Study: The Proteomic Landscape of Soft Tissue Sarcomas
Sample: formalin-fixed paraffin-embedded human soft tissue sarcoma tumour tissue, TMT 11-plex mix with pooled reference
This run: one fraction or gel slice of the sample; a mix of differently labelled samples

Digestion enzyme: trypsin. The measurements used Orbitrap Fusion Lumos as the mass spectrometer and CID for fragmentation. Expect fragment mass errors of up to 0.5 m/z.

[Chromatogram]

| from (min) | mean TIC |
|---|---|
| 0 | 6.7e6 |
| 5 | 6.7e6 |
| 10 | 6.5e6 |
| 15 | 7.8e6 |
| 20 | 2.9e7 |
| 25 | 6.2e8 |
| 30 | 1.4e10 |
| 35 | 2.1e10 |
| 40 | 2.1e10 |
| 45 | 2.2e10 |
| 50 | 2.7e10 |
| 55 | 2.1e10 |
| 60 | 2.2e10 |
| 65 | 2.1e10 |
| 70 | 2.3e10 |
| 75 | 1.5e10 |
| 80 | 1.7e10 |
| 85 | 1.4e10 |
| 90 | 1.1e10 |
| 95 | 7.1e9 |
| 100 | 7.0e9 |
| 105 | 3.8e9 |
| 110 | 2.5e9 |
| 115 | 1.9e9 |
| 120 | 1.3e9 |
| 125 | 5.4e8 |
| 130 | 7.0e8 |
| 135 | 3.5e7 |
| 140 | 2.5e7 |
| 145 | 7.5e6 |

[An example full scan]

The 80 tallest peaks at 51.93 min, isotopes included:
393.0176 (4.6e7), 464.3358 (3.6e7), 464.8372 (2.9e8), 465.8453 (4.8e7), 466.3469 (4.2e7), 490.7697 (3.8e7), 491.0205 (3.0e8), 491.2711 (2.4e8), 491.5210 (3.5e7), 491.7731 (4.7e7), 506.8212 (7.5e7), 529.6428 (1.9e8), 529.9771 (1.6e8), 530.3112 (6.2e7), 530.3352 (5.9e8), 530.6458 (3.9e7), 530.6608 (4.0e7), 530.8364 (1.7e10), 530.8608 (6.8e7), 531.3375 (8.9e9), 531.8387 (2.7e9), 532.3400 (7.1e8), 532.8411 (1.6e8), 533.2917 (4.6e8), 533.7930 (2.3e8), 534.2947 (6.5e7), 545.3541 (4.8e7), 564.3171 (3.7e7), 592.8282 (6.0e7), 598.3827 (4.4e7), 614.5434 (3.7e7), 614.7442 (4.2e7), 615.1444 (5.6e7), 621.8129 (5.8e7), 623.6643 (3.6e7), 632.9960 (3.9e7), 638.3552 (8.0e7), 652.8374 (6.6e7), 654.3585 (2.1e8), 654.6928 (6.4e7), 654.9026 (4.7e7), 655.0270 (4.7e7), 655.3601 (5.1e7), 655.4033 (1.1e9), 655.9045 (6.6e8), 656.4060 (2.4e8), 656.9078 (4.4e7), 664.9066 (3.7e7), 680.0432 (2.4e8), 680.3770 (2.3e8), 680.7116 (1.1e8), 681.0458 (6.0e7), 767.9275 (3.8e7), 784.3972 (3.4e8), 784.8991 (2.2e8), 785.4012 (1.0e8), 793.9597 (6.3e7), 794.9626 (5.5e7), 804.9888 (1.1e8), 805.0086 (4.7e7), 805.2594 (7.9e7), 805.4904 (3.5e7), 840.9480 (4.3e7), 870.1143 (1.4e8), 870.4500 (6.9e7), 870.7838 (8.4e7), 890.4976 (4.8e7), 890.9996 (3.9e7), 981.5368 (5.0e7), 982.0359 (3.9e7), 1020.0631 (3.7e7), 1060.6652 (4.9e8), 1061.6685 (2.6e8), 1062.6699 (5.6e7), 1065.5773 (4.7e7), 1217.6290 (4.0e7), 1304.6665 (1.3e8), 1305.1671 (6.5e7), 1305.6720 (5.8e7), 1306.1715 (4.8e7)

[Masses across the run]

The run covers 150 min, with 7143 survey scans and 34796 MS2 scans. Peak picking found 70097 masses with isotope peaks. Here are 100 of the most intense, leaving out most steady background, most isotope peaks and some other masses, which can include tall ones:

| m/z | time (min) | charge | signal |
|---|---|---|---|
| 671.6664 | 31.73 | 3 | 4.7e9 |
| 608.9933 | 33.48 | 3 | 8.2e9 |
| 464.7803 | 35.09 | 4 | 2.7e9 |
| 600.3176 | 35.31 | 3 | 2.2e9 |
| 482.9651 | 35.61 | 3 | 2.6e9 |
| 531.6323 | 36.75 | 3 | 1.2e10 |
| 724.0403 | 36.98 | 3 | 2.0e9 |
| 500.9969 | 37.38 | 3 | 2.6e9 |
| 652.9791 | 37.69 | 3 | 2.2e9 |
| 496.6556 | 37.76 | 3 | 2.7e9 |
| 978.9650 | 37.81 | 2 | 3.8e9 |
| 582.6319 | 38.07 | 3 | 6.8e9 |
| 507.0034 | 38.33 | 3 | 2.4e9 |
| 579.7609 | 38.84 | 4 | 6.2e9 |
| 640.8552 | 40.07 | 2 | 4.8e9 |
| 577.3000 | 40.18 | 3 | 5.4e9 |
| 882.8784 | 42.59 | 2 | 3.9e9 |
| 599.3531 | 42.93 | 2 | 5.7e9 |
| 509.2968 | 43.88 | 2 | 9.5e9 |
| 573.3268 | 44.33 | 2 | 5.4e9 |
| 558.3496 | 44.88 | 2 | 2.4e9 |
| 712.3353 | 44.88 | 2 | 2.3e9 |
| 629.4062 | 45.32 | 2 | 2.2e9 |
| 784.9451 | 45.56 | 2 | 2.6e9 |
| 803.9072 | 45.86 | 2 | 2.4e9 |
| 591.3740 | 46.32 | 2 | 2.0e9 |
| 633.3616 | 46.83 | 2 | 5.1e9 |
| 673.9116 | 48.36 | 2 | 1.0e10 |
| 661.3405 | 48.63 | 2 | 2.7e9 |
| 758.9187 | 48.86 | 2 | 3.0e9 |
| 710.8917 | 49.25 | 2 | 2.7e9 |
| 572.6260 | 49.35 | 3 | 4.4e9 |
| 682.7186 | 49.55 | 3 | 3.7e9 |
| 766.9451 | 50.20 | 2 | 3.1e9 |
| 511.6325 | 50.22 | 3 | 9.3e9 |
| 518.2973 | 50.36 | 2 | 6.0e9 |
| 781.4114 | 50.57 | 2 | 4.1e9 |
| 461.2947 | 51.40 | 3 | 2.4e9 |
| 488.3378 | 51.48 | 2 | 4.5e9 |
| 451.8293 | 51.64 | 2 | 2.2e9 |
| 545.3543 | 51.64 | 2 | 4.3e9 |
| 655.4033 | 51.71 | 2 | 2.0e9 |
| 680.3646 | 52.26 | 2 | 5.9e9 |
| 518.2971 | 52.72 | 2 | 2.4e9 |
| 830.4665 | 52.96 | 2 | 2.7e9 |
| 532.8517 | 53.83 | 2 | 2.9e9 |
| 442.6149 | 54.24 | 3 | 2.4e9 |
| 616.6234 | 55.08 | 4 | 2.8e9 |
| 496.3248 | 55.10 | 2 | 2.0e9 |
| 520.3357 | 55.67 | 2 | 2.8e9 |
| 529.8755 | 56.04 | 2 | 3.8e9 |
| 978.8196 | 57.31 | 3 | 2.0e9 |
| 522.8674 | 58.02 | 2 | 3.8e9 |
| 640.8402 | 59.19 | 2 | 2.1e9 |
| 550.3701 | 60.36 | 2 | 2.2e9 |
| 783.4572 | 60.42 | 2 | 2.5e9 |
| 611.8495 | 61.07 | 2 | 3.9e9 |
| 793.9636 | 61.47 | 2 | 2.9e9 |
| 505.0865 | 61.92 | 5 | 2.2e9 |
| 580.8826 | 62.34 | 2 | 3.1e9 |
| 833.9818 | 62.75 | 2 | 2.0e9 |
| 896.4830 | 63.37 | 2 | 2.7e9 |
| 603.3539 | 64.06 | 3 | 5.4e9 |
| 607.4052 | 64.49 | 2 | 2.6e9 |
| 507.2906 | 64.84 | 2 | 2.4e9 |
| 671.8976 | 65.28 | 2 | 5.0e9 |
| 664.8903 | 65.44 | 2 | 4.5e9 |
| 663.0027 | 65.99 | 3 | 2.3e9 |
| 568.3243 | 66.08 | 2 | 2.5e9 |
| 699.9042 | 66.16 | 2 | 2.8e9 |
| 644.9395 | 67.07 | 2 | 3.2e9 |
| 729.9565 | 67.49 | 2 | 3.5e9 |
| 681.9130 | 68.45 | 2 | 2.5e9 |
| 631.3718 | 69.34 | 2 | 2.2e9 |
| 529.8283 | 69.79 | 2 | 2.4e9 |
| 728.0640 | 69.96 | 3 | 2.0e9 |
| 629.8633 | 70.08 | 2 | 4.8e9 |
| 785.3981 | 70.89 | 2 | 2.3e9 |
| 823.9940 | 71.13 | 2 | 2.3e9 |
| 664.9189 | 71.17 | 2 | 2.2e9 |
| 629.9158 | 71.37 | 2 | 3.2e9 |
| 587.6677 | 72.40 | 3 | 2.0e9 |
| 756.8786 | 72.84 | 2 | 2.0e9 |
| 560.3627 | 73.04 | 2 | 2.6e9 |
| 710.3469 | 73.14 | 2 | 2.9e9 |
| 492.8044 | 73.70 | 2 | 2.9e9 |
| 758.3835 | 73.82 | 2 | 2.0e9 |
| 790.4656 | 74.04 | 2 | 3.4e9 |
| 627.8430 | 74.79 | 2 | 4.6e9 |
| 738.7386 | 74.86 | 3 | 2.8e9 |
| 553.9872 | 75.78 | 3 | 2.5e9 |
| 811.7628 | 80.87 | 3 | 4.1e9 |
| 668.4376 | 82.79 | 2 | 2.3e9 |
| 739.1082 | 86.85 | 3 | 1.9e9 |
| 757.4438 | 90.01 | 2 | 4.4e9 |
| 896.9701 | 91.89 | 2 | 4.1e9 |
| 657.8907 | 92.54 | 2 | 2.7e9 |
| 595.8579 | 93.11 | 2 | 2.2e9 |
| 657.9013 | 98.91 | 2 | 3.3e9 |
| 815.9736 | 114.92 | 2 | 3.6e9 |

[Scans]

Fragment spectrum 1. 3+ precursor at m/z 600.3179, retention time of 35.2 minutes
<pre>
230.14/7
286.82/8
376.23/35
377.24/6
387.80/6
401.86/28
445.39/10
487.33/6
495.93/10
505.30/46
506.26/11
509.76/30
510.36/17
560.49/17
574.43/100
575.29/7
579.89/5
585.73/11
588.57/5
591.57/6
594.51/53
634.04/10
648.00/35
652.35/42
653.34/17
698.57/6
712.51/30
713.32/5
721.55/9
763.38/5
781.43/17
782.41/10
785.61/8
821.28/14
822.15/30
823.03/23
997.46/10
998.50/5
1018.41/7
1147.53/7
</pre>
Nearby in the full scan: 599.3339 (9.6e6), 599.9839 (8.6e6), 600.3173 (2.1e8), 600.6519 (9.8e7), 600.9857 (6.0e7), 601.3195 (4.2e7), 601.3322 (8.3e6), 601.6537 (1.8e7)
Call: [+229.1629]-RGETESEEFEK[+229.1629] (confidence 0.99)
From: Caldesmon (CALD1, Q05682)
Explained peaks: 376.23 (y1); 505.30 (y2); 652.35 (y3); 781.43 (y4); 997.46 (y6); 286.82 (b3++); 401.86 (b5++); 445.39 (b6++); 1018.41 (b7); 509.76 (b7++); 1147.53 (b8); 574.43 (b8++); 648.00 (b9++); 712.51 (b10++); 487.33 (y2-H2O); 763.38 (y4-H2O); 594.51 (parent-H2O+++); 377.24 (y1 iso1); 506.26 (y2 iso1); 653.34 (y3 iso1); 782.41 (y4 iso1); 998.50 (y6 iso1)

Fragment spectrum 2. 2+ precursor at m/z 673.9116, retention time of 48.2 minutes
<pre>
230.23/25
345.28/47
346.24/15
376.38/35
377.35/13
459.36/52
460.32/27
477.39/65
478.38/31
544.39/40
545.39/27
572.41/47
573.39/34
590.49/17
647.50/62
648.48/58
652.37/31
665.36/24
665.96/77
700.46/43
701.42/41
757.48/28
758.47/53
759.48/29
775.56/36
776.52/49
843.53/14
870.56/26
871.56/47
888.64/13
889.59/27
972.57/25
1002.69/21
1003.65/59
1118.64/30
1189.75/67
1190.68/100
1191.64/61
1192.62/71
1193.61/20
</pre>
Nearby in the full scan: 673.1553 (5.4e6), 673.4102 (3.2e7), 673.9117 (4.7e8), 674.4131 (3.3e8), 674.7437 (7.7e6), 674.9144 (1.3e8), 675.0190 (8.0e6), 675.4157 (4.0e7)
Call: [+229.1629]-DNIQGITK[+229.1629] (confidence 0.99)
From: Histone H4 (H4C1, P62805) (or a close relative)
Explained peaks: 376.38 (y1); 477.39 (y2); 590.49 (y3); 647.50 (y4); 775.56 (y5); 888.64 (y6); 1002.69 (y7); 345.28 (b1); 459.36 (b2); 572.41 (b3); 700.46 (b4); 757.48 (b5); 870.56 (b6); 544.39 (a3)

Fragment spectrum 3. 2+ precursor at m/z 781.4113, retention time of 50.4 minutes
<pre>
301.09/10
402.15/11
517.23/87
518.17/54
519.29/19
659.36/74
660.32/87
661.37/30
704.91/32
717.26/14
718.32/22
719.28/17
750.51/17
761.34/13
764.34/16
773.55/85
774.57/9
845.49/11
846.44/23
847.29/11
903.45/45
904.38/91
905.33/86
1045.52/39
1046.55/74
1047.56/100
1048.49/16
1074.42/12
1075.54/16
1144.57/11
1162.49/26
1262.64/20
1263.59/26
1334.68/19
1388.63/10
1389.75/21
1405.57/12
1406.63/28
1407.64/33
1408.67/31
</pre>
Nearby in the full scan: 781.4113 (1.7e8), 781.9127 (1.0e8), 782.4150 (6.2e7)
Call: [+229.1629]-ATDAEADVASLNR (confidence 0.99)
From: Tropomyosin alpha-1 chain (TPM1, P09493) (or a close relative)
Explained peaks: 659.36 (y6); 845.49 (y8); 1045.52 (y10); 301.09 (b1); 517.23 (b3); 717.26 (b5); 903.45 (b7); 402.15 (y3 or b2)

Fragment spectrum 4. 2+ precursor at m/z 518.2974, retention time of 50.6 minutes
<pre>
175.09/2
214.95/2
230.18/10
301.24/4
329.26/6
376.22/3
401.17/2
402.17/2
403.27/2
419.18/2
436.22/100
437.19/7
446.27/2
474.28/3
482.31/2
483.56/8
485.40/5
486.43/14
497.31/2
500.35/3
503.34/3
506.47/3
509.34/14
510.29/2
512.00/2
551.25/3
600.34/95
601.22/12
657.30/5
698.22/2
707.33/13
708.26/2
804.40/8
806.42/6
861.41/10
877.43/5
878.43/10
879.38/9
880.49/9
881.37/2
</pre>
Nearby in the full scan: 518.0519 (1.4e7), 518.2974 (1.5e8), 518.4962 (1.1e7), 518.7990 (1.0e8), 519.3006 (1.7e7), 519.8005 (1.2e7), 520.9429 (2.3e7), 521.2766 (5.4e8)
Call: [+229.1629]-VGVN[+0.9840]GFGR (confidence 0.99)
From: Glyceraldehyde-3-phosphate dehydrogenase (GAPDH, P04406)
Explained peaks: 175.09 (y1); 436.22 (y4); 551.25 (y5); 707.33 (y7); 329.26 (b1); 485.40 (b3); 600.34 (b4); 657.30 (b5); 804.40 (b6); 861.41 (b7); 419.18 (y4-NH3); 301.24 (a1); 509.34 (parent-H2O++); 437.19 (y4 iso1); 601.22 (b4 iso1); 708.26 (y7 iso1)

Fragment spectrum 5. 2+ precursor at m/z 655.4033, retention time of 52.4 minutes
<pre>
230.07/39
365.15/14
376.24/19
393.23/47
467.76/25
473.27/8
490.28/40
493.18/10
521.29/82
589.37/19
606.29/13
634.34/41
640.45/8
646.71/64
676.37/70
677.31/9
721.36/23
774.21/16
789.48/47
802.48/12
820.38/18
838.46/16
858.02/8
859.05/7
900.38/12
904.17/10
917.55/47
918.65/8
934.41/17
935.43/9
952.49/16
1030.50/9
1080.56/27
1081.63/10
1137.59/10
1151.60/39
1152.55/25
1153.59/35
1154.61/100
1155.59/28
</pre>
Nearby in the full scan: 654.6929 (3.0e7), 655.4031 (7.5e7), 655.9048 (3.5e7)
Call: [+229.1629]-YQISVNK[+229.1629] (confidence 0.99)
From: Fibrinogen beta chain (FGB, P02675)
Explained peaks: 376.24 (y1); 490.28 (y2); 589.37 (y3); 676.37 (y4); 789.48 (y5); 917.55 (y6); 393.23 (b1); 521.29 (b2); 634.34 (b3); 721.36 (b4); 820.38 (b5); 934.41 (b6); 473.27 (y2-NH3); 802.48 (b5-H2O); 365.15 (a1); 493.18 (a2); 606.29 (a3); 646.71 (parent-H2O++); 677.31 (y4 iso1); 918.65 (y6 iso1); 935.43 (b6 iso1)

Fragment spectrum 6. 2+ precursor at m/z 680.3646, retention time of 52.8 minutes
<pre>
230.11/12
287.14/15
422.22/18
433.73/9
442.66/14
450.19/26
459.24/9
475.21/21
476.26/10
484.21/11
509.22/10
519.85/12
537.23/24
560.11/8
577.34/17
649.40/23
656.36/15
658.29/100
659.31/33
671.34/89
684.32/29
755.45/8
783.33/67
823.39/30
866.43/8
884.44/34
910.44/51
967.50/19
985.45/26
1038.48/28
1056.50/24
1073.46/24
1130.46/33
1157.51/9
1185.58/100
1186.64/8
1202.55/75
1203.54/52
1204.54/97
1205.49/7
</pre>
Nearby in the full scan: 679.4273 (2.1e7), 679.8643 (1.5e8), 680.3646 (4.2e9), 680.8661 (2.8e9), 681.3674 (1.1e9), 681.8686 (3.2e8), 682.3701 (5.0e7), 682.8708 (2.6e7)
Call: [+229.1629]-GYSFVTTAER (confidence 0.99)
From: Actin, alpha skeletal muscle (ACTA1, P68133) (or a close relative)
Explained peaks: 577.34 (y5); 823.39 (y7); 910.44 (y8); 1073.46 (y9); 287.14 (b1); 450.19 (b2); 537.23 (b3); 684.32 (b4); 783.33 (b5); 884.44 (b6); 985.45 (b7); 1056.50 (b8); 1185.58 (b9); 459.24 (y4-NH3); 560.11 (y5-NH3); 866.43 (b6-H2O); 967.50 (b7-H2O); 1038.48 (b8-H2O); 422.22 (a2); 509.22 (a3); 656.36 (a4); 755.45 (a5); 1157.51 (a9); 671.34 (parent-H2O++); 1186.64 (b9 iso1)

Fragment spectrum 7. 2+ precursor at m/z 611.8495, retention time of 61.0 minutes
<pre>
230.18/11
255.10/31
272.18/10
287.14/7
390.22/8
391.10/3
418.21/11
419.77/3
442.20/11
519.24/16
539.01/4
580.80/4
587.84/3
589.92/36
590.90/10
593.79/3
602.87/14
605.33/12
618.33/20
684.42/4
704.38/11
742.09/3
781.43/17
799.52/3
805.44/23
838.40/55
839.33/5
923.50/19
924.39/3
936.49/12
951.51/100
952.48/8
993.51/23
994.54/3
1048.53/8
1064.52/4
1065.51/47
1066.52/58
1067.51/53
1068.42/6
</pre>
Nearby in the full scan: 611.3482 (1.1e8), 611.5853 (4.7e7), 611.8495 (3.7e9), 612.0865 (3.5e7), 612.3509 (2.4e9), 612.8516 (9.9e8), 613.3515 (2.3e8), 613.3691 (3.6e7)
Call: [+229.1629]-GMTVYGLPR (confidence 0.99)
From: Calponin-1 (CNN1, P51911)
Explained peaks: 272.18 (y2); 442.20 (y4); 605.33 (y5); 704.38 (y6); 805.44 (y7); 936.49 (y8); 287.14 (b1); 418.21 (b2); 519.24 (b3); 618.33 (b4); 781.43 (b5); 838.40 (b6); 951.51 (b7); 1048.53 (b8); 255.10 (y2-NH3); 390.22 (a2); 923.50 (a7); 602.87 (parent-H2O++); 839.33 (b6 iso1); 952.48 (b7 iso1)

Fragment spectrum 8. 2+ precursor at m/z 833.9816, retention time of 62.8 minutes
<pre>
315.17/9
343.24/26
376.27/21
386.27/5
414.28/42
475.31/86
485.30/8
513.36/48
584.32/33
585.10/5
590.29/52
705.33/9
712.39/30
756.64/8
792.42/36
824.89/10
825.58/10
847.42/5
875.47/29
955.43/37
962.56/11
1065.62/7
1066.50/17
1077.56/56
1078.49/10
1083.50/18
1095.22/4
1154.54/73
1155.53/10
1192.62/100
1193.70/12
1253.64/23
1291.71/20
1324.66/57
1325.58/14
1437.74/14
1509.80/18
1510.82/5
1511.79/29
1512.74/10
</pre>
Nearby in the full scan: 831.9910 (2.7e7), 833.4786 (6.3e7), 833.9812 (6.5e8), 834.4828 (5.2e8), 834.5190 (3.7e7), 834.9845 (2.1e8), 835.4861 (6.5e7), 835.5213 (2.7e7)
Call: [+229.1629]-IAVAQYSDDVK[+229.1629] (confidence 0.99)
From: Collagen alpha-3(VI) chain (COL6A3, P12111)
Explained peaks: 376.27 (y1); 475.31 (y2); 590.29 (y3); 705.33 (y4); 792.42 (y5); 955.43 (y6); 1083.50 (y7); 1154.54 (y8); 1253.64 (y9); 1324.66 (y10); 343.24 (b1); 414.28 (b2); 513.36 (b3); 584.32 (b4); 712.39 (b5); 875.47 (b6); 962.56 (b7); 1077.56 (b8); 1192.62 (b9); 1291.71 (b10); 1065.62 (y7-H2O); 1066.50 (y7-NH3); 315.17 (a1); 386.27 (a2); 485.30 (a3); 847.42 (a6); 824.89 (parent-H2O++); 1078.49 (b8 iso1); 1155.53 (y8 iso1); 1193.70 (b9 iso1); 1325.58 (y10 iso1)

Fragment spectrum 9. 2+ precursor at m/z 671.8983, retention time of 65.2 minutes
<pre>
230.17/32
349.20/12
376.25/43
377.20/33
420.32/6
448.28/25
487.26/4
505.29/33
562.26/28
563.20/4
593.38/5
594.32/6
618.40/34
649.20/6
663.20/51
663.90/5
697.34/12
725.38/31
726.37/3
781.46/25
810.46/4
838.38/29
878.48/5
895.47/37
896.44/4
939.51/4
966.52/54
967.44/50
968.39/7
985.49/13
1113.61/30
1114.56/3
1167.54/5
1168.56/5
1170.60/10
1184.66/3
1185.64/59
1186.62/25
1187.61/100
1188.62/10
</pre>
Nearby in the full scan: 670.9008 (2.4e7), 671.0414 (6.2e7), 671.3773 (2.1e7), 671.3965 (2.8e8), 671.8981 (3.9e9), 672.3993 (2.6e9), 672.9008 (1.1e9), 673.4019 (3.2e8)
Call: [+229.1629]-FANYIEK[+229.1629] (confidence 0.99)
From: Desmin (DES, P17661)
Explained peaks: 376.25 (y1); 505.29 (y2); 618.40 (y3); 781.46 (y4); 895.47 (y5); 966.52 (y6); 448.28 (b2); 562.26 (b3); 725.38 (b4); 838.38 (b5); 487.26 (y2-H2O); 878.48 (y5-NH3); 349.20 (a1); 420.32 (a2); 697.34 (a4); 810.46 (a5); 939.51 (a6); 663.20 (parent-H2O++); 563.20 (b3 iso1); 726.37 (b4 iso1); 896.44 (y5 iso1)

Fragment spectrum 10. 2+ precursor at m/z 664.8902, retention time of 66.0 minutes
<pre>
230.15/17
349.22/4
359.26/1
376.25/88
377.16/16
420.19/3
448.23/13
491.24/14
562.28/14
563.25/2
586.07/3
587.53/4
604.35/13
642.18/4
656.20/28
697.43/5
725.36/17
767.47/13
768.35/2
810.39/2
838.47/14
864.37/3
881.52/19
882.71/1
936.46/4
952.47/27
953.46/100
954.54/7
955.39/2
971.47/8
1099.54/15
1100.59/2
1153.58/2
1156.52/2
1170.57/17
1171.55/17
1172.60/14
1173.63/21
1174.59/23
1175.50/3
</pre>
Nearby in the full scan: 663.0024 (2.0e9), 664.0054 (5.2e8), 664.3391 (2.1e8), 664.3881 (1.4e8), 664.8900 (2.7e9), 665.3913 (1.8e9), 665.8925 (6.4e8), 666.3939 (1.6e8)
Call: [+229.1629]-FANYIDK[+229.1629] (confidence 0.99)
From: Vimentin (VIM, P08670)
Explained peaks: 376.25 (y1); 491.24 (y2); 604.35 (y3); 767.47 (y4); 881.52 (y5); 952.47 (y6); 377.16 (b1); 448.23 (b2); 562.28 (b3); 725.36 (b4); 838.47 (b5); 953.46 (b6); 359.26 (y1-NH3); 864.37 (y5-NH3); 936.46 (b6-NH3); 349.22 (a1); 420.19 (a2); 697.43 (a4); 563.25 (b3 iso1); 768.35 (y4 iso1); 882.71 (y5 iso1); 954.54 (b6 iso1)

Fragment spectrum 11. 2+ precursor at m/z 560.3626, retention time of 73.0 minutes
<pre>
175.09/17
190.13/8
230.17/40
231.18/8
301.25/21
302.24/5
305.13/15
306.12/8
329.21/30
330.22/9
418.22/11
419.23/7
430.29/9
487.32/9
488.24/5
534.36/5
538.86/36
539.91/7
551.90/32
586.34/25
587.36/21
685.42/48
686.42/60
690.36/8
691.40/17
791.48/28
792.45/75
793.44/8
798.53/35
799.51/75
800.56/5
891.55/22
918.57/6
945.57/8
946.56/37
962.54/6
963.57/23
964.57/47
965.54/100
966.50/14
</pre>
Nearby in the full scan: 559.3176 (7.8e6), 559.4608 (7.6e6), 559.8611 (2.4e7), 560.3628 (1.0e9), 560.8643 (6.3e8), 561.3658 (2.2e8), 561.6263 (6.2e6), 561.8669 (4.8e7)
Call: [+229.1629]-VTGVVLFR (confidence 0.99)
From: Extracellular superoxide dismutase [Cu-Zn] (SOD3, P08294)
Explained peaks: 175.09 (y1); 534.36 (y4); 690.36 (y6); 791.48 (y7); 329.21 (b1); 430.29 (b2); 487.32 (b3); 586.34 (b4); 685.42 (b5); 798.53 (b6); 945.57 (b7); 305.13 (y2-NH3); 418.22 (y3-NH3); 301.25 (a1)

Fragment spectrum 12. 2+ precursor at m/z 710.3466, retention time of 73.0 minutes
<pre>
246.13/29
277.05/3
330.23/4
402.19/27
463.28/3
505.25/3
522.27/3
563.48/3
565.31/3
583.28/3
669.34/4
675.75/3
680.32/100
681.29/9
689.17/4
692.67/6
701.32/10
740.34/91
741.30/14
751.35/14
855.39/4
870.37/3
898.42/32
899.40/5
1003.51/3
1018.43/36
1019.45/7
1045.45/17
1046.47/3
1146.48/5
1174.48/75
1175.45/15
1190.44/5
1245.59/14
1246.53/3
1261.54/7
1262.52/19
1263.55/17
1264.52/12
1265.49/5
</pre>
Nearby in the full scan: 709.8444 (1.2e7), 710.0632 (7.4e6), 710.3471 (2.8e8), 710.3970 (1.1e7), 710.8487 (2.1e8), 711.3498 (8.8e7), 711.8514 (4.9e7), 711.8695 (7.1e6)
Call: [+229.1629]-GDYDAFFEAR (confidence 0.99)
From: Adapter SH3BGRL (SH3BGRL, O75368)
Explained peaks: 246.13 (y2); 522.27 (y4); 669.34 (y5); 740.34 (y6); 855.39 (y7); 1018.43 (y8); 402.19 (b2); 565.31 (b3); 680.32 (b4); 751.35 (b5); 898.42 (b6); 1045.45 (b7); 1174.48 (b8); 1245.59 (b9); 505.25 (y4-NH3); 870.37 (a6); 1146.48 (a8); 701.32 (parent-H2O++); 681.29 (b4 iso1); 741.30 (y6 iso1); 899.40 (b6 iso1); 1019.45 (y8 iso1); 1046.47 (b7 iso1); 1175.45 (b8 iso1); 1246.53 (b9 iso1)

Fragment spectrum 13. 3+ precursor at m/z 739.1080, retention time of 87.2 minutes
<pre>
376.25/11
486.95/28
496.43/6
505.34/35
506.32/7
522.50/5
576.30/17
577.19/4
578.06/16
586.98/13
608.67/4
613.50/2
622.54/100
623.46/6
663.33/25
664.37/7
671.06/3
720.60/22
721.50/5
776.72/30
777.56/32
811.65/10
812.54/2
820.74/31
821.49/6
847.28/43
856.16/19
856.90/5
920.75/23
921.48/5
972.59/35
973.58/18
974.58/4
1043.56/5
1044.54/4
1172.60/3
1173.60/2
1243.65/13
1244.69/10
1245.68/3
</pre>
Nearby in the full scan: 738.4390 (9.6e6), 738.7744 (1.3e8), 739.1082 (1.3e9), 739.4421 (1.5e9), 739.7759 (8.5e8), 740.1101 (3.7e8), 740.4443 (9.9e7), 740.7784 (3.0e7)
Call: [+229.1629]-IHFPLATYAPVISAEK[+229.1629] (confidence 0.99)
From: Tubulin alpha-1A chain (TUBA1A, Q71U36) (or a close relative)
Explained peaks: 376.25 (y1); 505.34 (y2); 576.30 (y3); 663.33 (y4); 972.59 (y7); 486.95 (y7++); 1043.56 (y8); 522.50 (y8++); 1172.60 (b8); 586.98 (b8++); 1243.65 (b9); 622.54 (b9++); 671.06 (b10++); 720.60 (b11++); 776.72 (b12++); 820.74 (b13++); 856.16 (b14++); 920.75 (b15++); 578.06 (b8-H2O++); 613.50 (b9-H2O++); 811.65 (b13-H2O++); 506.32 (y2 iso1); 577.19 (y3 iso1); 664.37 (y4 iso1); 973.58 (y7 iso1); 1044.54 (y8 iso1); 1173.60 (b8 iso1); 1244.69 (b9 iso1)

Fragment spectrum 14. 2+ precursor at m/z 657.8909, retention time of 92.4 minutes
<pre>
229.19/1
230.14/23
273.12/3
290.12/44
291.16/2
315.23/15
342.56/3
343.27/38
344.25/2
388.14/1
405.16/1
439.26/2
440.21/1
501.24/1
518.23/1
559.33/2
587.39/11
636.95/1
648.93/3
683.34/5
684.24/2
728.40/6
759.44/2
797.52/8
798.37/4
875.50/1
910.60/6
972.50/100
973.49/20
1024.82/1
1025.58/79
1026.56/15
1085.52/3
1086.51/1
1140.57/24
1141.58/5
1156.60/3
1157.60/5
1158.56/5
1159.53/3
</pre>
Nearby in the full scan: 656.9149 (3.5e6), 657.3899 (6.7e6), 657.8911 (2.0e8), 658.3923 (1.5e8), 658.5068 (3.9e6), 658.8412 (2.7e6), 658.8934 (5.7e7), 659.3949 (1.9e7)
Call: [+229.1629]-LPFPIIDDR (confidence 0.99)
From: Peroxiredoxin-6 (PRDX6, P30041)
Explained peaks: 290.12 (y2); 405.16 (y3); 728.40 (y6); 972.50 (y8); 343.27 (b1); 587.39 (b3); 797.52 (b5); 910.60 (b6); 1025.58 (b7); 1140.57 (b8); 273.12 (y2-NH3); 315.23 (a1); 648.93 (parent-H2O++); 798.37 (b5 iso1); 973.49 (y8 iso1); 1026.56 (b7 iso1); 1141.58 (b8 iso1)

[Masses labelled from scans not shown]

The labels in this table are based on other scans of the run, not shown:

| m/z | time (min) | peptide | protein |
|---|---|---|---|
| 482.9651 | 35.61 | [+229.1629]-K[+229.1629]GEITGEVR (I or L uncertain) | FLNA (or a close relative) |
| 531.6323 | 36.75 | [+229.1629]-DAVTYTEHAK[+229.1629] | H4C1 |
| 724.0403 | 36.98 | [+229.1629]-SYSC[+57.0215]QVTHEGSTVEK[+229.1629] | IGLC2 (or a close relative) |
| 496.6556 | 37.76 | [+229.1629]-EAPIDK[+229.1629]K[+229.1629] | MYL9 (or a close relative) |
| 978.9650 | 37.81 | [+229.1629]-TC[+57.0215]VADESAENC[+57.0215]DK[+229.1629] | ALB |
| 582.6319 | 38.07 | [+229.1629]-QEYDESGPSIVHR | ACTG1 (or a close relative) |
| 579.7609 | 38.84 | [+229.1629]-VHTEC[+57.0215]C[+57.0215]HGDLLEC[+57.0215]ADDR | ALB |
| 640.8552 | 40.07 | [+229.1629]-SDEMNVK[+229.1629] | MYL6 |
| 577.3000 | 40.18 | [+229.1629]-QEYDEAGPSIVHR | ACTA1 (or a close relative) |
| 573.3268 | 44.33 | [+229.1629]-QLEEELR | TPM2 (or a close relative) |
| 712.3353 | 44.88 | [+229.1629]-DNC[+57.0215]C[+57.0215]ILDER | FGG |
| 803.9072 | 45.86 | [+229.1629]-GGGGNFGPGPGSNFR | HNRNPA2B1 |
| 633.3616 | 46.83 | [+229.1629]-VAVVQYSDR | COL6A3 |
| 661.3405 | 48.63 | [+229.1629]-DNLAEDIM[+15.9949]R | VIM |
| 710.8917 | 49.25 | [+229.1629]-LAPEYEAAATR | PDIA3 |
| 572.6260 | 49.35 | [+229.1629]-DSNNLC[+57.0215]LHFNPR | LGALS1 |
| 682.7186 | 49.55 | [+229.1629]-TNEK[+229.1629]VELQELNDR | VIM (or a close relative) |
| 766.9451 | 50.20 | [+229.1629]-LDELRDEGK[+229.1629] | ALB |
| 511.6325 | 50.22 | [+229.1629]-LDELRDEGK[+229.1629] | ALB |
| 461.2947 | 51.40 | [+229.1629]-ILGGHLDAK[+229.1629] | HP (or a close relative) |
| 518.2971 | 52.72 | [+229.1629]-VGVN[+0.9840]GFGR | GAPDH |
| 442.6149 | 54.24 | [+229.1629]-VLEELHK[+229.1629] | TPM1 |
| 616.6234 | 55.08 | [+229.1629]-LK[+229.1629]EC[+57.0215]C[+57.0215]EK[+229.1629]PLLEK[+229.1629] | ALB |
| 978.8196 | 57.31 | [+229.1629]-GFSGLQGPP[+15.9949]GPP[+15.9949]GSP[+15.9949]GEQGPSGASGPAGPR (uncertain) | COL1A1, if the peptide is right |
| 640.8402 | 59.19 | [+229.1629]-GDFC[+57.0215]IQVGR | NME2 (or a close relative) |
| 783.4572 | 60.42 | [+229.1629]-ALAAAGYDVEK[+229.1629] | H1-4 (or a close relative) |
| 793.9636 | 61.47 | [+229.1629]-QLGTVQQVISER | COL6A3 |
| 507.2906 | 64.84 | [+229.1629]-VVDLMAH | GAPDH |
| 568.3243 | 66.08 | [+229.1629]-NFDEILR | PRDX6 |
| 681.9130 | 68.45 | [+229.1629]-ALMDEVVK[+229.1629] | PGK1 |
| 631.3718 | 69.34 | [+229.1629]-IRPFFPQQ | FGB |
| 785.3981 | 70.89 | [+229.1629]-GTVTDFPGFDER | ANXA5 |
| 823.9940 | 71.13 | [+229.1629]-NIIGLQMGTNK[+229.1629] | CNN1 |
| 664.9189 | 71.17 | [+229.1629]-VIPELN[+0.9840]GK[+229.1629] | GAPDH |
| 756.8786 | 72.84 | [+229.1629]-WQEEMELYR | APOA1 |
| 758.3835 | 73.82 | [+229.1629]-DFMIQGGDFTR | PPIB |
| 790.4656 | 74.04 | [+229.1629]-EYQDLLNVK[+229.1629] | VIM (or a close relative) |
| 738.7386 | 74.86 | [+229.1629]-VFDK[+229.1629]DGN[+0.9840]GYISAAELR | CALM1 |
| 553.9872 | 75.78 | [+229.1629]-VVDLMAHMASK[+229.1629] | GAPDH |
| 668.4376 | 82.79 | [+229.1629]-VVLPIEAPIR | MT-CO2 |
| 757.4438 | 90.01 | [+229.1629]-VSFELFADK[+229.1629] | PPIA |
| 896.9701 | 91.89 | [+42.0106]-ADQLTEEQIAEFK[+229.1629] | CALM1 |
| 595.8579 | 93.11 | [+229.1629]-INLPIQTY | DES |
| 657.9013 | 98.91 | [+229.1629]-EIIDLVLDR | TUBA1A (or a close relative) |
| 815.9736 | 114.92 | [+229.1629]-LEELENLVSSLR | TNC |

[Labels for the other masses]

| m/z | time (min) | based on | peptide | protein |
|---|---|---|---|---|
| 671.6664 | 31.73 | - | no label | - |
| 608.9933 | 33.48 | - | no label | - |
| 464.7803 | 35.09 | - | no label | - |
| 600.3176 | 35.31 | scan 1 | [+229.1629]-RGETESEEFEK[+229.1629] | CALD1 |
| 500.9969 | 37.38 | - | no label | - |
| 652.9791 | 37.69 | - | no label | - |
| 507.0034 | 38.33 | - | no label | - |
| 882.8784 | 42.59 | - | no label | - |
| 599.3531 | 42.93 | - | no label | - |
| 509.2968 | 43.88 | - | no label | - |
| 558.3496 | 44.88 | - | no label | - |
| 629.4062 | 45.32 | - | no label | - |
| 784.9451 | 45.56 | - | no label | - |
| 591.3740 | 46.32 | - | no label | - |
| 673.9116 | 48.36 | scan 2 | [+229.1629]-DNIQGITK[+229.1629] | H4C1 (or a close relative) |
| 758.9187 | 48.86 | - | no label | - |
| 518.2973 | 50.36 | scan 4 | [+229.1629]-VGVN[+0.9840]GFGR | GAPDH |
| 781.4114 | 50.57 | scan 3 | [+229.1629]-ATDAEADVASLNR | TPM1 (or a close relative) |
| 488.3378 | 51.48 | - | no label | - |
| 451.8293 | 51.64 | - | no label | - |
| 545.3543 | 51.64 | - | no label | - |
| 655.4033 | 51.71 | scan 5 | [+229.1629]-YQISVNK[+229.1629] | FGB |
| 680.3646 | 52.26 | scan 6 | [+229.1629]-GYSFVTTAER | ACTA1 (or a close relative) |
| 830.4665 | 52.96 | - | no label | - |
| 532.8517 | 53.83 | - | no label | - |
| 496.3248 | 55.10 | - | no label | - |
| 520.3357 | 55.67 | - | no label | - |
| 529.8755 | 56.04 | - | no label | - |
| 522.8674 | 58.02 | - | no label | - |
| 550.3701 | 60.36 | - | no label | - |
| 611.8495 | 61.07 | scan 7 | [+229.1629]-GMTVYGLPR | CNN1 |
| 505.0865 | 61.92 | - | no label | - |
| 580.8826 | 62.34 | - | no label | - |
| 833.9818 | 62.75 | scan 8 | [+229.1629]-IAVAQYSDDVK[+229.1629] | COL6A3 |
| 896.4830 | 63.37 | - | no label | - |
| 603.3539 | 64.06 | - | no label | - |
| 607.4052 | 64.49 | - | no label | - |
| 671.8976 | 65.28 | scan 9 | [+229.1629]-FANYIEK[+229.1629] | DES |
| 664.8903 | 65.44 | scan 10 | [+229.1629]-FANYIDK[+229.1629] | VIM |
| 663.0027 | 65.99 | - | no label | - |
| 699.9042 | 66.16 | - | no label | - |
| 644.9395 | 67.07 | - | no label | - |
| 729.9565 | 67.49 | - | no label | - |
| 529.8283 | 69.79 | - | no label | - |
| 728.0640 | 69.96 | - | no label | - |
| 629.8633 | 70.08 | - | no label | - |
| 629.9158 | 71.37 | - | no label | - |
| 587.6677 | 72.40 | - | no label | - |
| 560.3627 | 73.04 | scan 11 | [+229.1629]-VTGVVLFR | SOD3 |
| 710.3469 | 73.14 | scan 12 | [+229.1629]-GDYDAFFEAR | SH3BGRL |
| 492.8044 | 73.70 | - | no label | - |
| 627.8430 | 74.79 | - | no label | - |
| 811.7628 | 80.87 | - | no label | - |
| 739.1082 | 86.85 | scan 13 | [+229.1629]-IHFPLATYAPVISAEK[+229.1629] | TUBA1A (or a close relative) |
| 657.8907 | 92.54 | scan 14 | [+229.1629]-LPFPIIDDR | PRDX6 |

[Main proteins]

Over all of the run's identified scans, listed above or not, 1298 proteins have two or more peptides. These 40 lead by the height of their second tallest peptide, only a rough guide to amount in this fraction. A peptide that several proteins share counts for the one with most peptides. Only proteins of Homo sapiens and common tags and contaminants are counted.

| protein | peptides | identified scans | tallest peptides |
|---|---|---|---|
| Histone H4 (H4C1, P62805) | 7 | 17 | 1.2e10 1.0e10 3.5e8 |
| Albumin (ALB, P02768) | 57 | 243 | 9.3e9 6.2e9 5.2e9 |
| Actin, alpha skeletal muscle (ACTA1, P68133) | 11 | 36 | 5.9e9 5.4e9 1.3e8 |
| Vimentin (VIM, P08670) | 27 | 57 | 4.5e9 3.7e9 3.4e9 |
| Collagen alpha-3(VI) chain (COL6A3, P12111) | 67 | 131 | 5.1e9 2.9e9 2.0e9 |
| Calmodulin-1 (CALM1, P0DP23) | 4 | 19 | 4.1e9 2.8e9 1.7e8 |
| Myosin regulatory light polypeptide 9 (MYL9, P24844) | 13 | 68 | 5.3e9 2.7e9 1.5e9 |
| Glyceraldehyde-3-phosphate dehydrogenase (GAPDH, P04406) | 18 | 149 | 6.0e9 2.5e9 2.4e9 |
| Peroxiredoxin-6 (PRDX6, P30041) | 8 | 20 | 2.7e9 2.5e9 1.1e9 |
| Heterogeneous nuclear ribonucleoproteins A2/B1 (HNRNPA2B1, P22626) | 9 | 24 | 2.6e9 2.4e9 2.0e8 |
| Calponin-1 (CNN1, P51911) | 11 | 35 | 3.9e9 2.3e9 1.8e9 |
| Desmin (DES, P17661) | 24 | 143 | 5.0e9 2.2e9 1.5e9 |
| Isoform 3 of Nucleoside diphosphate kinase B (NME2, P22392-2) (or a close relative) | 10 | 25 | 3.3e9 2.1e9 3.7e7 |
| Fibrinogen beta chain (FGB, P02675) | 14 | 24 | 2.2e9 2.0e9 1.1e9 |
| Tubulin alpha-1A chain (TUBA1A, Q71U36) (or a close relative) | 11 | 46 | 3.3e9 1.9e9 1.5e9 |
| Phosphoglycerate kinase 1 (PGK1, P00558) | 15 | 29 | 2.5e9 1.9e9 7.9e8 |
| Filamin-A (FLNA, P21333) | 42 | 89 | 2.6e9 1.8e9 1.5e9 |
| Gelsolin (GSN, P06396) | 11 | 26 | 1.7e9 1.5e9 1.2e9 |
| Heterogeneous nuclear ribonucleoprotein K (HNRNPK, P61978) | 11 | 27 | 2.9e9 1.4e9 7.8e8 |
| ATP synthase F(1) complex subunit beta, mitochondrial (ATP5F1B, P06576) | 14 | 36 | 1.4e9 1.3e9 6.1e8 |
| Collagen alpha-1(I) chain (COL1A1, P02452) | 15 | 50 | 2.0e9 1.2e9 1.1e9 |
| Apolipoprotein A-I (APOA1, P02647) | 15 | 34 | 2.0e9 1.2e9 8.7e8 |
| Myosin light polypeptide 6 (MYL6, P60660) | 8 | 32 | 4.8e9 1.2e9 2.5e8 |
| Tenascin (TNC, P24821) | 21 | 50 | 3.6e9 1.1e9 7.6e8 |
| Peptidyl-prolyl cis-trans isomerase B (PPIB, P23284) | 5 | 7 | 2.0e9 1.0e9 9.5e8 |
| 10 kDa heat shock protein, mitochondrial (HSPE1, P61604) | 5 | 11 | 1.4e9 9.8e8 7.6e8 |
| Prelamin-A/C (LMNA, P02545) | 18 | 31 | 1.5e9 9.6e8 9.6e8 |
| Transforming growth factor-beta-induced protein ig-h3 (TGFBI, Q15582) | 14 | 23 | 1.9e9 9.5e8 3.7e8 |
| Keratin, type II cytoskeletal 1 (KRT1, P04264), a common contaminant | 13 | 19 | 1.0e9 9.0e8 7.2e8 |
| Peptidyl-prolyl cis-trans isomerase A (PPIA, P62937) | 6 | 14 | 4.4e9 8.8e8 3.8e8 |
| Fructose-bisphosphate aldolase A (ALDOA, P04075) | 12 | 19 | 1.9e9 8.7e8 6.1e8 |
| Caveolae-associated protein 1 (CAVIN1, Q6NZI2) | 8 | 18 | 1.5e9 8.3e8 5.5e8 |
| Transgelin (TAGLN, Q01995) | 8 | 19 | 9.6e8 8.1e8 5.7e8 |
| Large ribosomal subunit protein eL29 (RPL29, P47914) | 2 | 5 | 9.7e8 8.1e8 |
| Pyruvate kinase PKM (PKM, P14618) | 11 | 39 | 1.1e9 8.0e8 7.2e8 |
| Heterogeneous nuclear ribonucleoprotein A3 (HNRNPA3, P51991) | 5 | 16 | 1.0e9 8.0e8 2.3e8 |
| Phosphoglucomutase-like protein 5 (PGM5, Q15124) | 10 | 14 | 1.0e9 7.9e8 3.6e8 |
| Small ribosomal subunit protein uS3 (RPS3, P23396) | 6 | 9 | 9.8e8 7.8e8 5.3e8 |
| Cytochrome c oxidase subunit 6C (COX6C, P09669) | 2 | 3 | 1.3e9 7.8e8 |
| Annexin A5 (ANXA5, P08758) | 13 | 23 | 2.3e9 7.7e8 3.1e8 |